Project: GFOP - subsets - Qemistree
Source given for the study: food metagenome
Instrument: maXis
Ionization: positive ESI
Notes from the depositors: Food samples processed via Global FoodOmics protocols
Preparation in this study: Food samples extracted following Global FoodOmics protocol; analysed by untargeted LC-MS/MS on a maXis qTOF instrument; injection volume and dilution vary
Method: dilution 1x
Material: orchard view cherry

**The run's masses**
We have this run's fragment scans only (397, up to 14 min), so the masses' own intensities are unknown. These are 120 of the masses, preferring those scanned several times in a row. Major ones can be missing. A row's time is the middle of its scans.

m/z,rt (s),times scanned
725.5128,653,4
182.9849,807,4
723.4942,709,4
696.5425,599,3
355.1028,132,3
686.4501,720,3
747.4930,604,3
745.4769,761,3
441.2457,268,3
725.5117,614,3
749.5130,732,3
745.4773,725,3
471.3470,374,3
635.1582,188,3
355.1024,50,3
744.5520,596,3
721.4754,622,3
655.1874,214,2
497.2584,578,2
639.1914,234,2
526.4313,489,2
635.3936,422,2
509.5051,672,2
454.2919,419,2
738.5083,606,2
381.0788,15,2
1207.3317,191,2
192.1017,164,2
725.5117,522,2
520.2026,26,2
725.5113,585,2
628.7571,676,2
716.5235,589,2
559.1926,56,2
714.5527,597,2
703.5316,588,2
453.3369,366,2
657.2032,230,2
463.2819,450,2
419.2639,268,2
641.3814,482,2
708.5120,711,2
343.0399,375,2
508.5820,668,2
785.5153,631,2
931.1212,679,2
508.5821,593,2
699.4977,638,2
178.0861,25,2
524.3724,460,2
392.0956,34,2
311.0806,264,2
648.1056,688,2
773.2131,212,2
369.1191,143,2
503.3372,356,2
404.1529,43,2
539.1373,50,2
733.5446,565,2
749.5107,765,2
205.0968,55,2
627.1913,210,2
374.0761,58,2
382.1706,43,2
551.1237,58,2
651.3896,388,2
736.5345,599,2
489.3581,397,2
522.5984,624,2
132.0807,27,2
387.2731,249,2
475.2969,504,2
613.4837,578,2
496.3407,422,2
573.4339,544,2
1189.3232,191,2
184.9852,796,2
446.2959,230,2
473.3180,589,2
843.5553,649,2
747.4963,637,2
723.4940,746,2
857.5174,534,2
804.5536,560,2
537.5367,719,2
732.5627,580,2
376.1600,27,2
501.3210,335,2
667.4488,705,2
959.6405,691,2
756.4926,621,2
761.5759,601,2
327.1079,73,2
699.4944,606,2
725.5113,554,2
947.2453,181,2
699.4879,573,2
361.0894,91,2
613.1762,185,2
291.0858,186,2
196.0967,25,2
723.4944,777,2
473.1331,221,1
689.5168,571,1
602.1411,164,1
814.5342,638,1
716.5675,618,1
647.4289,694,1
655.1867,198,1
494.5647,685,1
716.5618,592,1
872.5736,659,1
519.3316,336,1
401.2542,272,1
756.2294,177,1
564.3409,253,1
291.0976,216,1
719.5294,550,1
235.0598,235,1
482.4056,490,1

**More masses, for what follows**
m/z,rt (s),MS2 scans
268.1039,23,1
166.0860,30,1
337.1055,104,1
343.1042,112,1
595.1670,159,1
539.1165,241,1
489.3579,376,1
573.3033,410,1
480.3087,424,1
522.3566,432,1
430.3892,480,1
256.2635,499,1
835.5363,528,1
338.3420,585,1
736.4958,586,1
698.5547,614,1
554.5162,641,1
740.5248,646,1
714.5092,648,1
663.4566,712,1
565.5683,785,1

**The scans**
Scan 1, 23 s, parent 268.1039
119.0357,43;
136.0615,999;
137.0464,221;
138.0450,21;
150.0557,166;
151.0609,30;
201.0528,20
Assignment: Likely Adenosine, Nc1ncnc2c1ncn2C1OC(CO)C(O)C1O (C10H13N5O4, [M+H]+). Class: Purine nucleosides.
Ranked candidates for C10H13N5O4 [M+H]+: Adenosine, Nc1ncnc2c1ncn2C1OC(CO)C(O)C1O (74%); none of these (26%)
Assigned peaks: 119.0357: C5H3N4+; 136.0615: C5H6N5+ protonated adenine; 137.0464: C5H5N4O+; 150.0557: C8H8NO2+

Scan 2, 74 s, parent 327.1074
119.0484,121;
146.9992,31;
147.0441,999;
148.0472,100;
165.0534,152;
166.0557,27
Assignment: Likely Coumaroyl Hexoside, O=C(C=Cc1ccc(O)cc1)OC1OC(CO)C(O)C(O)C1O or a close isomer (C15H18O8, [M+H]+). Class: Cinnamic acids and derivatives.
Ranked candidates for C15H18O8 [M+H]+: Coumaroyl Hexoside, O=C(C=Cc1ccc(O)cc1)OC1OC(CO)C(O)C(O)C1O (16%); O=C(O)C=Cc1ccc(OC2OC(CO)C(O)C(O)C2O)cc1 (7%); O=C(C=Cc1ccccc1O)OC1OC(CO)C(O)C(O)C1O (4%); O=C(C=Cc1ccc(O)cc1)OCC1OC(O)C(O)C(O)C1O (3%); O=c1ccc2c(o1)CC(OC1OC(CO)C(O)C(O)C1O)C=C2 (3%); none of these (67%)
Assigned peaks: 119.0484: C8H7O+; 147.0441: C9H7O2+

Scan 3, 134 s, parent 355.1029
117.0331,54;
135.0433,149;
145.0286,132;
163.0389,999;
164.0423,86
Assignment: [M+H]+ of Chlorogenic Acid (C16H18O9); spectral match. O=C(C=Cc1ccc(O)c(O)c1)OC1CC(O)(C(=O)O)CC(O)C1O Alternative with the same formula: Cryptochlorogenic acid (O=C(C=Cc1ccc(O)c(O)c1)OC1C(O)CC(O)(C(=O)O)CC1O).
Assigned peaks: 117.0331: C8H5O+; 135.0433: C8H7O2+; 145.0286: C9H5O2+; 163.0389: C9H7O3+

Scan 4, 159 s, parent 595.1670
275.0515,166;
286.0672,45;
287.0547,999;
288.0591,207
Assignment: [M]+ of C27H31O15; a weak lead is Cyanidin-3-O-rutinoside, CC1OC(OCC2OC(Oc3cc4c(O)cc(O)cc4[o+]c3-c3ccc(O)c(O)c3)C(O)C(O)C2O)C(O)C(O)C1O or something close to it.
Assigned peaks: 287.0547: C15H11O6+

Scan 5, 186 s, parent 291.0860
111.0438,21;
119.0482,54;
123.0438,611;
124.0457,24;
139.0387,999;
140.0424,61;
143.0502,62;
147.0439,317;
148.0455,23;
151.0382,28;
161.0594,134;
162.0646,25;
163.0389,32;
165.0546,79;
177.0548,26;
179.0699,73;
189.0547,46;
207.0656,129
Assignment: Neutral formula C15H14O6 ([M+H]+); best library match epicatechin, SMILES Oc1cc(O)c2c(c1)OC(c1ccc(O)c(O)c1)C(O)C2. Could also be 3`,4,4`,5,7-Pentahydroxyflavan (Oc1cc(O)c2c(c1)OC(c1ccc(O)c(O)c1)CC2O).
Assigned peaks: 111.0438: C6H7O2+; 119.0482: C8H7O+; 123.0438: C7H7O2+; 139.0387: C7H7O3+; 147.0439: C9H7O2+; 151.0382: C8H7O3+; 161.0594: C10H9O2+; 163.0389: C9H7O3+; 165.0546: C9H9O3+; 177.0548: C10H9O3+; 179.0699: C10H11O3+; 189.0547: C11H9O3+; 207.0656: C11H11O4+ (loss of C4H4O2)

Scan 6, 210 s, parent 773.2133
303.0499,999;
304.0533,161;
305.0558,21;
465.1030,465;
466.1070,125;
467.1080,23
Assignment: [M+H]+ of C33H40O21; a weak lead is CC1OC(OCC2OC(Oc3cc(O)c4c(=O)c(OC5OC(CO)C(O)C(O)C5O)c(-c5ccc(O)c(O)c5)oc4c3)C(O)C(O)C2O)C(O)C(O)C1O or something close to it. Class: Flavonoids.
Assigned peaks: 303.0499: C15H11O7+; 465.1030: C21H21O12+

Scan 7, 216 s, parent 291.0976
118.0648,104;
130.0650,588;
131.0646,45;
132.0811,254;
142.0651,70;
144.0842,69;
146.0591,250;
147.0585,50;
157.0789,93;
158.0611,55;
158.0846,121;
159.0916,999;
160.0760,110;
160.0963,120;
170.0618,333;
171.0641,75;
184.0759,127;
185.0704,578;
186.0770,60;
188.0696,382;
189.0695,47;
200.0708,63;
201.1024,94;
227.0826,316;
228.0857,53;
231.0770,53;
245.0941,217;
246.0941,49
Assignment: Tentatively Malonyltryptophan, O=C(O)CC(=O)NC(Cc1c[nH]c2ccccc12)C(=O)O (C14H14N2O5, [M+H]+).
Ranked candidates for C14H14N2O5 [M+H]+: Malonyltryptophan, O=C(O)CC(=O)NC(Cc1c[nH]c2ccccc12)C(=O)O (67%); none of these (33%)
Assigned peaks: 118.0648: C8H8N+; 130.0650: C9H8N+; 132.0811: C9H10N+; 142.0651: C10H8N+; 146.0591: C9H8NO+; 158.0846: C10H10N2+•; 159.0916: C10H11N2+; 160.0760: C10H10NO+; 184.0759: C12H10NO+; 185.0704: C11H9N2O+; 188.0696: C11H10NO2+; 200.0708: C12H10NO2+ (loss of C2H5NO3); 201.1024: C12H13N2O+ (loss of C2H2O4); 227.0826: C13H11N2O2+ (loss of CH2O2 + H2O); 231.0770: C12H11N2O3+ (loss of C2H4O2)

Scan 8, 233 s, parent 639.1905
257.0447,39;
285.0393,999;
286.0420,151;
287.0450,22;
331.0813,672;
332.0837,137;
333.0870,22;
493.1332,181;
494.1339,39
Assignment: Likely Ombuoside, COc1cc(O)c2c(=O)c(OC3OC(COC4OC(C)C(O)C(O)C4O)C(O)C(O)C3O)c(-c3ccc(OC)c(O)c3)oc2c1 or a close isomer (C29H34O16, [M+H]+). Class: Flavonoids.
Assigned peaks: 285.0393: C15H9O6+; 331.0813: C17H15O7+; 493.1332: C23H25O12+

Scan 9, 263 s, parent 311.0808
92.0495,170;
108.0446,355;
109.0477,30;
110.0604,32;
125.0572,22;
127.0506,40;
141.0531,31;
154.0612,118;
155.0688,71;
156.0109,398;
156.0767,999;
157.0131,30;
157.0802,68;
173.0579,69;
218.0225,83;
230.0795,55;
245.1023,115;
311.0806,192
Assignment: Likely Sulfadimethoxine, COc1cc(NS(=O)(=O)c2ccc(N)cc2)nc(OC)n1 (C12H14N4O4S, [M+H]+).
Ranked candidates for C12H14N4O4S [M+H]+: Sulfadimethoxine, COc1cc(NS(=O)(=O)c2ccc(N)cc2)nc(OC)n1 (79%); sulphamoprine, COc1cc(OC)nc(NS(=O)(=O)c2ccc(N)cc2)n1 (9%); Sulfadoxine, COc1ncnc(NS(=O)(=O)c2ccc(N)cc2)c1OC (5%); none of these (7%)
Assigned peaks: 92.0495: C6H6N+; 108.0446: C6H6NO+; 154.0612: C6H8N3O2+; 156.0109: C6H6NO2S+; 156.0767: C6H10N3O2+; 218.0225: C6H8N3O4S+ (loss of C6H7N); 245.1023: C12H13N4O2+ (loss of H2O2S); 311.0806: C12H15N4O4S+ (precursor)

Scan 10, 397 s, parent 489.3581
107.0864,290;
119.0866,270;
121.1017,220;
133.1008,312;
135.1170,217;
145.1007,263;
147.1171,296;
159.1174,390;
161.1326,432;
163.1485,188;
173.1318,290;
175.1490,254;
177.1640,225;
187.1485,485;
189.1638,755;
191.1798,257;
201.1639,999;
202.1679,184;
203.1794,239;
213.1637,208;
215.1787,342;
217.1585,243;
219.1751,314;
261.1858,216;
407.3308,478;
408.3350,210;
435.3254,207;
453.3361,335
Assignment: Likely euscaphic acid, CC1CCC2(C(=O)O)CCC3(C)C(=CCC4C5(C)CC(O)C(O)C(C)(C)C5CCC43C)C2C1(C)O or a close isomer (C30H48O5, [M+H]+).
Ranked candidates for C30H48O5 [M+H]+: euscaphic acid, CC1CCC2(C(=O)O)CCC3(C)C(=CCC4C5(C)CC(O)C(O)C(C)(C)C5CCC43C)C2C1(C)O (27%); arjunic acid, CC1(C)CCC2(C(=O)O)CCC3(C)C(=CCC4C5(C)CC(O)C(O)C(C)(C)C5CCC43C)C2C1O (7%); CC(C(=O)O)C1(O)CCC2C3=CCC4C5(C)CC(O)C(O)C(C)(C)C5CCC4(C)C3(C)CCC21C (4%); CC1(C)CCC2(C(=O)O)CCC3(C)C(=CCC4C5(C)CC(O)C(O)C(C)(C)C5CCC43C)C2(O)C1 (4%); none of these (58%)
Assigned peaks: 107.0864: C8H11+; 121.1017: C9H13+; 133.1008: C10H13+; 135.1170: C10H15+; 145.1007: C11H13+; 147.1171: C11H15+; 159.1174: C12H15+; 161.1326: C12H17+; 163.1485: C12H19+; 173.1318: C13H17+; 177.1640: C13H21+; 187.1485: C14H19+; 189.1638: C14H21+; 191.1798: C14H23+; 201.1639: C15H21+; 203.1794: C15H23+; 213.1637: C16H21+; 215.1787: C16H23+; 217.1585: C15H21O+; 219.1751: C15H23O+; 261.1858: C17H25O2+; 407.3308: C29H43O+; 435.3254: C30H43O2+ (loss of 3 H2O); 453.3361: C30H45O3+ (loss of 2 H2O)

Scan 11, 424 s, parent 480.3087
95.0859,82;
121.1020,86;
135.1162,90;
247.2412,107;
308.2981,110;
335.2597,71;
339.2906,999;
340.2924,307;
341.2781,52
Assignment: lysophosphatidylethanolamine; LPE 18:1; C23H46NO7P; [M+H]+. The chain is known only by its carbons and double bonds.
Assigned peaks: 95.0859: C7H11+; 121.1020: C9H13+; 135.1162: C10H15+; 247.2412: C18H31+; 335.2597: C21H35O3+; 339.2906: C21H39O3+

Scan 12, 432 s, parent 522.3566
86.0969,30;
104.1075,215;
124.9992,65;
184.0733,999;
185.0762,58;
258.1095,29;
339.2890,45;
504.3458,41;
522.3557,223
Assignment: Level 3: LPC 18:1 | C26H52NO7P | [M+H]+. The chain is known only by its carbons and double bonds.
Assigned peaks: 104.1075: C5H14NO+; 124.9992: C2H6O4P+; 184.0733: C5H15NO4P+; 339.2890: C21H39O3+; 504.3458: C26H51NO6P+ (loss of H2O); 522.3557: C26H53NO7P+ (precursor)

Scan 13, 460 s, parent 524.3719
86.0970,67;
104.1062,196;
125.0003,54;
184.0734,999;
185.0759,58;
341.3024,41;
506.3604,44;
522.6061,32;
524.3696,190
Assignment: LPC 18:0, C26H54NO7P, [M+H]+; lysophosphatidylcholine by its class-specific fragments. Branching and the place of the chain on the backbone are not determined.
Assigned peaks: 86.0970: C5H12N+; 104.1062: C5H14NO+; 125.0003: C2H6O4P+; 184.0734: C5H15NO4P+; 506.3604: C26H53NO6P+ (loss of H2O); 524.3696: C26H55NO7P+ (precursor)

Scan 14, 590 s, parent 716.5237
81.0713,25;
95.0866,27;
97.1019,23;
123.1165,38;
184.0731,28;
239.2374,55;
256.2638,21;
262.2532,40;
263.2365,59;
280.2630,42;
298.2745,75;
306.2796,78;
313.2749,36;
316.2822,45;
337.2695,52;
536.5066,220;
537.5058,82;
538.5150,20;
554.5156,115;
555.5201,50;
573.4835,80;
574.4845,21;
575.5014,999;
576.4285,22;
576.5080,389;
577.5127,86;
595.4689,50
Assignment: Lipid: PE 34:2 (C39H74NO8P, [M+H]+).
Assigned peaks: 239.2374: C16H31O+; 262.2532: C18H32N+; 263.2365: C18H31O+; 280.2630: C18H34NO+; 298.2745: C18H36NO2+; 306.2796: C20H36NO+; 554.5156: C34H68NO4+; 575.5014: C37H67O4+; 576.5080: C33H71NO4P+; 595.4689: C32H68O7P+

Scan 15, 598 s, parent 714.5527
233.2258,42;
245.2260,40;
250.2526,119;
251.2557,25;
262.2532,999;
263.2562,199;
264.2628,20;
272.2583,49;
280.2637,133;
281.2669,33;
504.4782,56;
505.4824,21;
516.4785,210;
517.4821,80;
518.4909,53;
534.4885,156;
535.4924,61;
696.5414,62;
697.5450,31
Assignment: Tentatively the lipid HexCer 34:2;O3 (C40H75NO9, [M+H]+).
Assigned peaks: 233.2258: C17H29+; 245.2260: C18H29+; 250.2526: C17H32N+; 262.2532: C18H32N+; 272.2583: C16H34NO2+; 280.2637: C18H34NO+; 504.4782: C33H62NO2+; 516.4785: C34H62NO2+; 518.4909: C34H64NO2+; 534.4885: C34H64NO3+; 696.5414: C40H74NO8+ (loss of H2O)

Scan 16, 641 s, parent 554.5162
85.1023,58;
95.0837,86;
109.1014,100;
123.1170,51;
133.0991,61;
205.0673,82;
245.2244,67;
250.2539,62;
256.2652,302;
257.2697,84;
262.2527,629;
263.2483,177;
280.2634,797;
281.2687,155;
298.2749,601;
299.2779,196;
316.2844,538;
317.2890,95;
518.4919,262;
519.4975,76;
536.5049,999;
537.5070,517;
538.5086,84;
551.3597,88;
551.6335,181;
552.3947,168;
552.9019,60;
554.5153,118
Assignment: Tentatively the lipid Cer 34:1;O3 (C34H67NO4, [M+H]+).
Assigned peaks: 109.1014: C8H13+; 123.1170: C9H15+; 250.2539: C17H32N+; 262.2527: C18H32N+; 280.2634: C18H34NO+; 298.2749: C18H36NO2+; 316.2844: C18H38NO3+; 518.4919: C34H64NO2+ (loss of 2 H2O); 536.5049: C34H66NO3+ (loss of H2O); 554.5153: C34H68NO4+ (precursor)

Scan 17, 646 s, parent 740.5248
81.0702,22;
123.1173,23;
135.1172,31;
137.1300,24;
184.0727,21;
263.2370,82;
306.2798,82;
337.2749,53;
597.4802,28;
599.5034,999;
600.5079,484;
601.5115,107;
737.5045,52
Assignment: Fragments are those of a phosphatidylethanolamine. Mass fits PE 36:4, C41H74NO8P, as [M+H]+.
Assigned peaks: 263.2370: C18H31O+; 306.2798: C20H36NO+; 337.2749: C21H37O3+; 599.5034: C39H67O4+

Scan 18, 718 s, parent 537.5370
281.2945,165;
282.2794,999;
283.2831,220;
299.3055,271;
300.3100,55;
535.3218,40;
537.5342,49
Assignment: [M+H]+ of C34H68N2O2; a weak lead is N-[2-(hexadecanoylamino)ethyl]hexadecanamide, CCCCCCCCCCCCCCCC(=O)NCCNC(=O)CCCCCCCCCCCCCCC or something close to it.
Assigned peaks: 281.2945: C18H37N2+; 282.2794: C18H36NO+; 299.3055: C18H39N2O+; 537.5342: C34H69N2O2+ (precursor)

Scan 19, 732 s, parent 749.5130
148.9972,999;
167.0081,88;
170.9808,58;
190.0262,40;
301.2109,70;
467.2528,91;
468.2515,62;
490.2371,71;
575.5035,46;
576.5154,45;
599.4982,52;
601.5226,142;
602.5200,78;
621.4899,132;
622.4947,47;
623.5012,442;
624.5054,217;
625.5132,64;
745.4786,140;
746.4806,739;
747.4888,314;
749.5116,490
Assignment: [M+Na]+ of C41H75O8P; a weak lead is CCCCCC=CCC=CCCCCCCCC(=O)OC(COC(=O)CCCCCCCC=CCCCCCCCC)COP(=O)(O)OCC or something close to it.
Assigned peaks: 148.9972: C2H7NaO4P+; 167.0081: C2H9NaO5P+; 170.9808: C4H5NaO4P+; 599.4982: C37H68NaO4+; 625.5132: C39H70NaO4+; 749.5116: C41H75NaO8P+ (precursor)

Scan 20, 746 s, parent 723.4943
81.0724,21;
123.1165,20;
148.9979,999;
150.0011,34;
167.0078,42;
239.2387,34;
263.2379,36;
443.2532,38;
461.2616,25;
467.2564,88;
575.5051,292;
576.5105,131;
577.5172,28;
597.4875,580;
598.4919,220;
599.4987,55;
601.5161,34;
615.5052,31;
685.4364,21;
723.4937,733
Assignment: [M+Na]+ of C39H73O8P; a weak lead is CCCCCC=CCC=CCCCCCCCC(=O)OCC(COP(=O)(O)OCC)OC(=O)CCCCCCCCCCCCCCC or something close to it.
Assigned peaks: 148.9979: C2H7NaO4P+; 167.0078: C2H9NaO5P+; 575.5051: C37H67O4+; 599.4987: C37H68NaO4+; 723.4937: C39H73NaO8P+ (precursor)

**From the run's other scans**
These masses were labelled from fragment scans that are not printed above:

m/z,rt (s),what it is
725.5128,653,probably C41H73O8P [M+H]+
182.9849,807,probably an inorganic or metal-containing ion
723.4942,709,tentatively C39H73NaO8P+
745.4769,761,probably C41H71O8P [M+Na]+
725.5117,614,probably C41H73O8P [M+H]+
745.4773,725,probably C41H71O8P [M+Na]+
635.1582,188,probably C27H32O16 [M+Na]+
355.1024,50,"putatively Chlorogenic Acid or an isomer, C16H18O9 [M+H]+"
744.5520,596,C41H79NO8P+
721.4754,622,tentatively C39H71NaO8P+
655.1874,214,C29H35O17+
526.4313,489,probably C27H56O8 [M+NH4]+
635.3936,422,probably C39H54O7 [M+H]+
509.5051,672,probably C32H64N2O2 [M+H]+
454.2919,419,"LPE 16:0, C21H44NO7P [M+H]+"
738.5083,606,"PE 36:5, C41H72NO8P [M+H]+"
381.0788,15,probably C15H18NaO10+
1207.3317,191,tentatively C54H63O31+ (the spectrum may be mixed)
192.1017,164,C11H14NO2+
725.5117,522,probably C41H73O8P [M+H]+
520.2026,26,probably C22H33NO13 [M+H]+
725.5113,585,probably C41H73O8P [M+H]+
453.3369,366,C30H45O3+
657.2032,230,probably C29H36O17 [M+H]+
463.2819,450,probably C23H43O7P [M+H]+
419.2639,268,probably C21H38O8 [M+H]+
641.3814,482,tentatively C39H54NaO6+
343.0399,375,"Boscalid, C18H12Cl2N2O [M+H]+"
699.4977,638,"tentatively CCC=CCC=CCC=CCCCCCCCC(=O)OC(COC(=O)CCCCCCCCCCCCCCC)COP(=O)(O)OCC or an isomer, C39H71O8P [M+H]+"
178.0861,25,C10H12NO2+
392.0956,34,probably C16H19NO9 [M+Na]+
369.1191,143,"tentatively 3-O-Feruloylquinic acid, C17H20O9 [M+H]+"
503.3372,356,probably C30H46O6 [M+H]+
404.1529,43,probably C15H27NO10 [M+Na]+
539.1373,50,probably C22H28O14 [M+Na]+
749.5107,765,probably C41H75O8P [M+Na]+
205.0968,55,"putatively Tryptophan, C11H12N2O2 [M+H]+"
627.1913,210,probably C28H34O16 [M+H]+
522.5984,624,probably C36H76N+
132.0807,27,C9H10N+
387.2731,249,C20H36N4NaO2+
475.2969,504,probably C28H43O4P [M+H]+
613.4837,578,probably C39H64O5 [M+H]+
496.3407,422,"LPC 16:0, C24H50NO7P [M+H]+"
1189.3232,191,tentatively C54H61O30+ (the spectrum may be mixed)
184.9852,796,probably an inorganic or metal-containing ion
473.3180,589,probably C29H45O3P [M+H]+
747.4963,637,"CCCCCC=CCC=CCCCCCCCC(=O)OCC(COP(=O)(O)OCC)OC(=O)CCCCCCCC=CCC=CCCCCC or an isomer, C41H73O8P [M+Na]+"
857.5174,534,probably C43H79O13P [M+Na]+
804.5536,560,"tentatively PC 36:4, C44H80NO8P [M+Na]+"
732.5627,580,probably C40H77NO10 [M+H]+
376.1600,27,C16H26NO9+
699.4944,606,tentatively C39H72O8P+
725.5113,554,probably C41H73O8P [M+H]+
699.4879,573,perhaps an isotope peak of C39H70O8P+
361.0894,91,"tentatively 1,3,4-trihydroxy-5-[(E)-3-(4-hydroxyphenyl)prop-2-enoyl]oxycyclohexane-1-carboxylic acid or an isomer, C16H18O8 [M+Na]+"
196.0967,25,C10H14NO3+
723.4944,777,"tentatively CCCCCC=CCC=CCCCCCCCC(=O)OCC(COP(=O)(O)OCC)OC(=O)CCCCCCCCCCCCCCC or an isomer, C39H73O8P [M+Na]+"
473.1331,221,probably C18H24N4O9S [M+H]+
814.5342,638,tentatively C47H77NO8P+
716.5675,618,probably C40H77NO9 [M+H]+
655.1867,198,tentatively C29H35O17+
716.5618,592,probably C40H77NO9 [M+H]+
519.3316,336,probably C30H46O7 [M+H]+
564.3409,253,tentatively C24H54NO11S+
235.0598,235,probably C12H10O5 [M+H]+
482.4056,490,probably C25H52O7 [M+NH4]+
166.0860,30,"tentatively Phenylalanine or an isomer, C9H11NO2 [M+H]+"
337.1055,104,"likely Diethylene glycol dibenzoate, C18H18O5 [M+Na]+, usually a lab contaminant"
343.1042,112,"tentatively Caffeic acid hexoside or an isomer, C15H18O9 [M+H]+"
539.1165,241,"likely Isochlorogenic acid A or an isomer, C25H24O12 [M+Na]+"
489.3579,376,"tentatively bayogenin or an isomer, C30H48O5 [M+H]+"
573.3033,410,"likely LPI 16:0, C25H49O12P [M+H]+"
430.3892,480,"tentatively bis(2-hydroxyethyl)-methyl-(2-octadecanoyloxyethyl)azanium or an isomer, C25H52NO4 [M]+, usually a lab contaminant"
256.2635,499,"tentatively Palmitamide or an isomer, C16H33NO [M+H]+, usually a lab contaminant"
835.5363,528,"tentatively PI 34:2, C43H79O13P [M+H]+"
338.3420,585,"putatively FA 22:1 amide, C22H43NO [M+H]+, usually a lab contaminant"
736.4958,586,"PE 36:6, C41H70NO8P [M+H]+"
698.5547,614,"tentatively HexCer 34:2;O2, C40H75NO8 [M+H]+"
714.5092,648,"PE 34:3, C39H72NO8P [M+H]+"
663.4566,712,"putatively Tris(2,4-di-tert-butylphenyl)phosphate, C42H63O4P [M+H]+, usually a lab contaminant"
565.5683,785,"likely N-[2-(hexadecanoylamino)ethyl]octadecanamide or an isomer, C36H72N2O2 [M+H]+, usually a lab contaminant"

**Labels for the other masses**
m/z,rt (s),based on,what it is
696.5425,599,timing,probably [M+H-H2O]+ of the molecule that gives 714.5527 (tentatively HexCer 34:2;O3)
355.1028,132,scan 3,"putatively Chlorogenic Acid or an isomer, C16H18O9 [M+H]+"
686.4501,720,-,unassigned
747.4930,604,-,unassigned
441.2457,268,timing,probably [M+Na]+ of the molecule that gives 419.2639 (C21H38O8)
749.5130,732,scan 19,"tentatively CCCCCC=CCC=CCCCCCCCC(=O)OC(COC(=O)CCCCCCCC=CCCCCCCCC)COP(=O)(O)OCC or an isomer, C41H75O8P [M+Na]+"
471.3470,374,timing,probably [M+H-H2O]+ of the molecule that gives 489.3579 (tentatively bayogenin or an isomer)
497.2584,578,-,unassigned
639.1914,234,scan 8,"likely Ombuoside or an isomer, C29H34O16 [M+H]+"
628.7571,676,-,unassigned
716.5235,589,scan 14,"PE 34:2, C39H74NO8P [M+H]+"
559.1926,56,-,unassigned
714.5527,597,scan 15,"tentatively HexCer 34:2;O3, C40H75NO9 [M+H]+"
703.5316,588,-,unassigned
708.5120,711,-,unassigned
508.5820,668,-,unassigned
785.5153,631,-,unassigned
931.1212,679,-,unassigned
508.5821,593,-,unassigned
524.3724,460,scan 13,"LPC 18:0, C26H54NO7P [M+H]+"
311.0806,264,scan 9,"likely Sulfadimethoxine, C12H14N4O4S [M+H]+, often an added standard"
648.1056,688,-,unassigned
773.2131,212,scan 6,"tentatively CC1OC(OCC2OC(Oc3cc(O)c4c(=O)c(OC5OC(CO)C(O)C(O)C5O)c(-c5ccc(O)c(O)c5)oc4c3)C(O)C(O)C2O)C(O)C(O)C1O or an isomer, C33H40O21 [M+H]+"
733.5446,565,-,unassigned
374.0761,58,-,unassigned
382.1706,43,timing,probably [M+H]+ of the molecule that gives 404.1529 (C15H27NO10)
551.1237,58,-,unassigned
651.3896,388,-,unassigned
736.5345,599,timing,probably [M+Na]+ of the molecule that gives 714.5527 (tentatively HexCer 34:2;O3)
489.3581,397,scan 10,"likely euscaphic acid or an isomer, C30H48O5 [M+H]+"
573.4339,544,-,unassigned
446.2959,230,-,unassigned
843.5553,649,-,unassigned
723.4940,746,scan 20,"tentatively CCCCCC=CCC=CCCCCCCCC(=O)OCC(COP(=O)(O)OCC)OC(=O)CCCCCCCCCCCCCCC or an isomer, C39H73O8P [M+Na]+"
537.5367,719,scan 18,"tentatively N-[2-(hexadecanoylamino)ethyl]hexadecanamide or an isomer, C34H68N2O2 [M+H]+, usually a lab contaminant"
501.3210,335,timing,probably [M+H-H2O]+ of the molecule that gives 519.3316 (C30H46O7)
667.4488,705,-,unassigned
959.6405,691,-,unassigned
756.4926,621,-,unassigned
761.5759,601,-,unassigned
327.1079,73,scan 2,"likely Coumaroyl Hexoside or an isomer, C15H18O8 [M+H]+"
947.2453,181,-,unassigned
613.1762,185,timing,probably [M+H]+ of the molecule that gives 635.1582 (C27H32O16)
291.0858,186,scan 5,"putatively epicatechin or an isomer, C15H14O6 [M+H]+"
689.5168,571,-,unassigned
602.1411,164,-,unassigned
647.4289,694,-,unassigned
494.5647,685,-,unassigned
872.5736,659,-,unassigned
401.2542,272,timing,probably [M+H-H2O]+ of the molecule that gives 419.2639 (C21H38O8)
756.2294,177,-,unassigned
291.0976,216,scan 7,"tentatively Malonyltryptophan, C14H14N2O5 [M+H]+"
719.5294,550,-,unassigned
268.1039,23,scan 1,"likely Adenosine, C10H13N5O4 [M+H]+"
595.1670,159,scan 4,"tentatively Cyanidin-3-O-rutinoside or an isomer, C27H31O15 [M]+"
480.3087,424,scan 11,"LPE 18:1, C23H46NO7P [M+H]+"
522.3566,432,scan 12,"LPC 18:1, C26H52NO7P [M+H]+"
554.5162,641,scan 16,"tentatively Cer 34:1;O3, C34H67NO4 [M+H]+"
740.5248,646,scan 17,"PE 36:4, C41H74NO8P [M+H]+"

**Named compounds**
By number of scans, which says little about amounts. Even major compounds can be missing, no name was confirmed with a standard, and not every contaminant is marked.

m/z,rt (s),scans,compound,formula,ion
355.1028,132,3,putatively Chlorogenic Acid or an isomer,C16H18O9,[M+H]+
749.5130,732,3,tentatively CCCCCC=CCC=CCCCCCCCC(=O)OC(COC(=O)CCCCCCCC=CCCCCCCCC)COP(=O)(O)OCC or an isomer,C41H75O8P,[M+Na]+
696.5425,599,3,tentatively HexCer 34:2;O3,C40H75NO9,probably [M+H-H2O]+
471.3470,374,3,tentatively bayogenin or an isomer,C30H48O5,probably [M+H-H2O]+
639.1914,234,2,likely Ombuoside or an isomer,C29H34O16,[M+H]+
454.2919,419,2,LPE 16:0,C21H44NO7P,[M+H]+
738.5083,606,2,PE 36:5,C41H72NO8P,[M+H]+
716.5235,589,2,PE 34:2,C39H74NO8P,[M+H]+
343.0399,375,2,Boscalid,C18H12Cl2N2O,[M+H]+
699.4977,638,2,tentatively CCC=CCC=CCC=CCCCCCCCC(=O)OC(COC(=O)CCCCCCCCCCCCCCC)COP(=O)(O)OCC or an isomer,C39H71O8P,[M+H]+
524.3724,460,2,LPC 18:0,C26H54NO7P,[M+H]+
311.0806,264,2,"likely Sulfadimethoxine, often an added standard",C12H14N4O4S,[M+H]+
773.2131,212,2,tentatively CC1OC(OCC2OC(Oc3cc(O)c4c(=O)c(OC5OC(CO)C(O)C(O)C5O)c(-c5ccc(O)c(O)c5)oc4c3)C(O)C(O)C2O)C(O)C(O)C1O or an isomer,C33H40O21,[M+H]+
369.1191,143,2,tentatively 3-O-Feruloylquinic acid,C17H20O9,[M+H]+
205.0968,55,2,putatively Tryptophan,C11H12N2O2,[M+H]+
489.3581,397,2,likely euscaphic acid or an isomer,C30H48O5,[M+H]+
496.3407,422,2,LPC 16:0,C24H50NO7P,[M+H]+
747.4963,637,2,CCCCCC=CCC=CCCCCCCCC(=O)OCC(COP(=O)(O)OCC)OC(=O)CCCCCCCC=CCC=CCCCCC or an isomer,C41H73O8P,[M+Na]+
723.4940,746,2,tentatively CCCCCC=CCC=CCCCCCCCC(=O)OCC(COP(=O)(O)OCC)OC(=O)CCCCCCCCCCCCCCC or an isomer,C39H73O8P,[M+Na]+
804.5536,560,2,tentatively PC 36:4,C44H80NO8P,[M+Na]+
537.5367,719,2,"tentatively N-[2-(hexadecanoylamino)ethyl]hexadecanamide or an isomer, usually a lab contaminant",C34H68N2O2,[M+H]+
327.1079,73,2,likely Coumaroyl Hexoside or an isomer,C15H18O8,[M+H]+
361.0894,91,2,"tentatively 1,3,4-trihydroxy-5-[(E)-3-(4-hydroxyphenyl)prop-2-enoyl]oxycyclohexane-1-carboxylic acid or an isomer",C16H18O8,[M+Na]+
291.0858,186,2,putatively epicatechin or an isomer,C15H14O6,[M+H]+
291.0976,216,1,tentatively Malonyltryptophan,C14H14N2O5,[M+H]+
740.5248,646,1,PE 36:4,C41H74NO8P,[M+H]+
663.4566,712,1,"putatively Tris(2,4-di-tert-butylphenyl)phosphate, usually a lab contaminant",C42H63O4P,[M+H]+
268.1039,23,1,likely Adenosine,C10H13N5O4,[M+H]+
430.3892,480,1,"tentatively bis(2-hydroxyethyl)-methyl-(2-octadecanoyloxyethyl)azanium or an isomer, usually a lab contaminant",C25H52NO4,[M]+
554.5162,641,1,tentatively Cer 34:1;O3,C34H67NO4,[M+H]+
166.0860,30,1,tentatively Phenylalanine or an isomer,C9H11NO2,[M+H]+
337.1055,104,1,"likely Diethylene glycol dibenzoate, usually a lab contaminant",C18H18O5,[M+Na]+
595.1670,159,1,tentatively Cyanidin-3-O-rutinoside or an isomer,C27H31O15,[M]+
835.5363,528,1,tentatively PI 34:2,C43H79O13P,[M+H]+
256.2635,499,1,"tentatively Palmitamide or an isomer, usually a lab contaminant",C16H33NO,[M+H]+
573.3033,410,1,likely LPI 16:0,C25H49O12P,[M+H]+
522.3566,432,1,LPC 18:1,C26H52NO7P,[M+H]+
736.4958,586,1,PE 36:6,C41H70NO8P,[M+H]+
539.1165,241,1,likely Isochlorogenic acid A or an isomer,C25H24O12,[M+Na]+
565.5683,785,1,"likely N-[2-(hexadecanoylamino)ethyl]octadecanamide or an isomer, usually a lab contaminant",C36H72N2O2,[M+H]+
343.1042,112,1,tentatively Caffeic acid hexoside or an isomer,C15H18O9,[M+H]+
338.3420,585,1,"putatively FA 22:1 amide, usually a lab contaminant",C22H43NO,[M+H]+
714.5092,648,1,PE 34:3,C39H72NO8P,[M+H]+
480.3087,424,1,LPE 18:1,C23H46NO7P,[M+H]+
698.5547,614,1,tentatively HexCer 34:2;O2,C40H75NO8,[M+H]+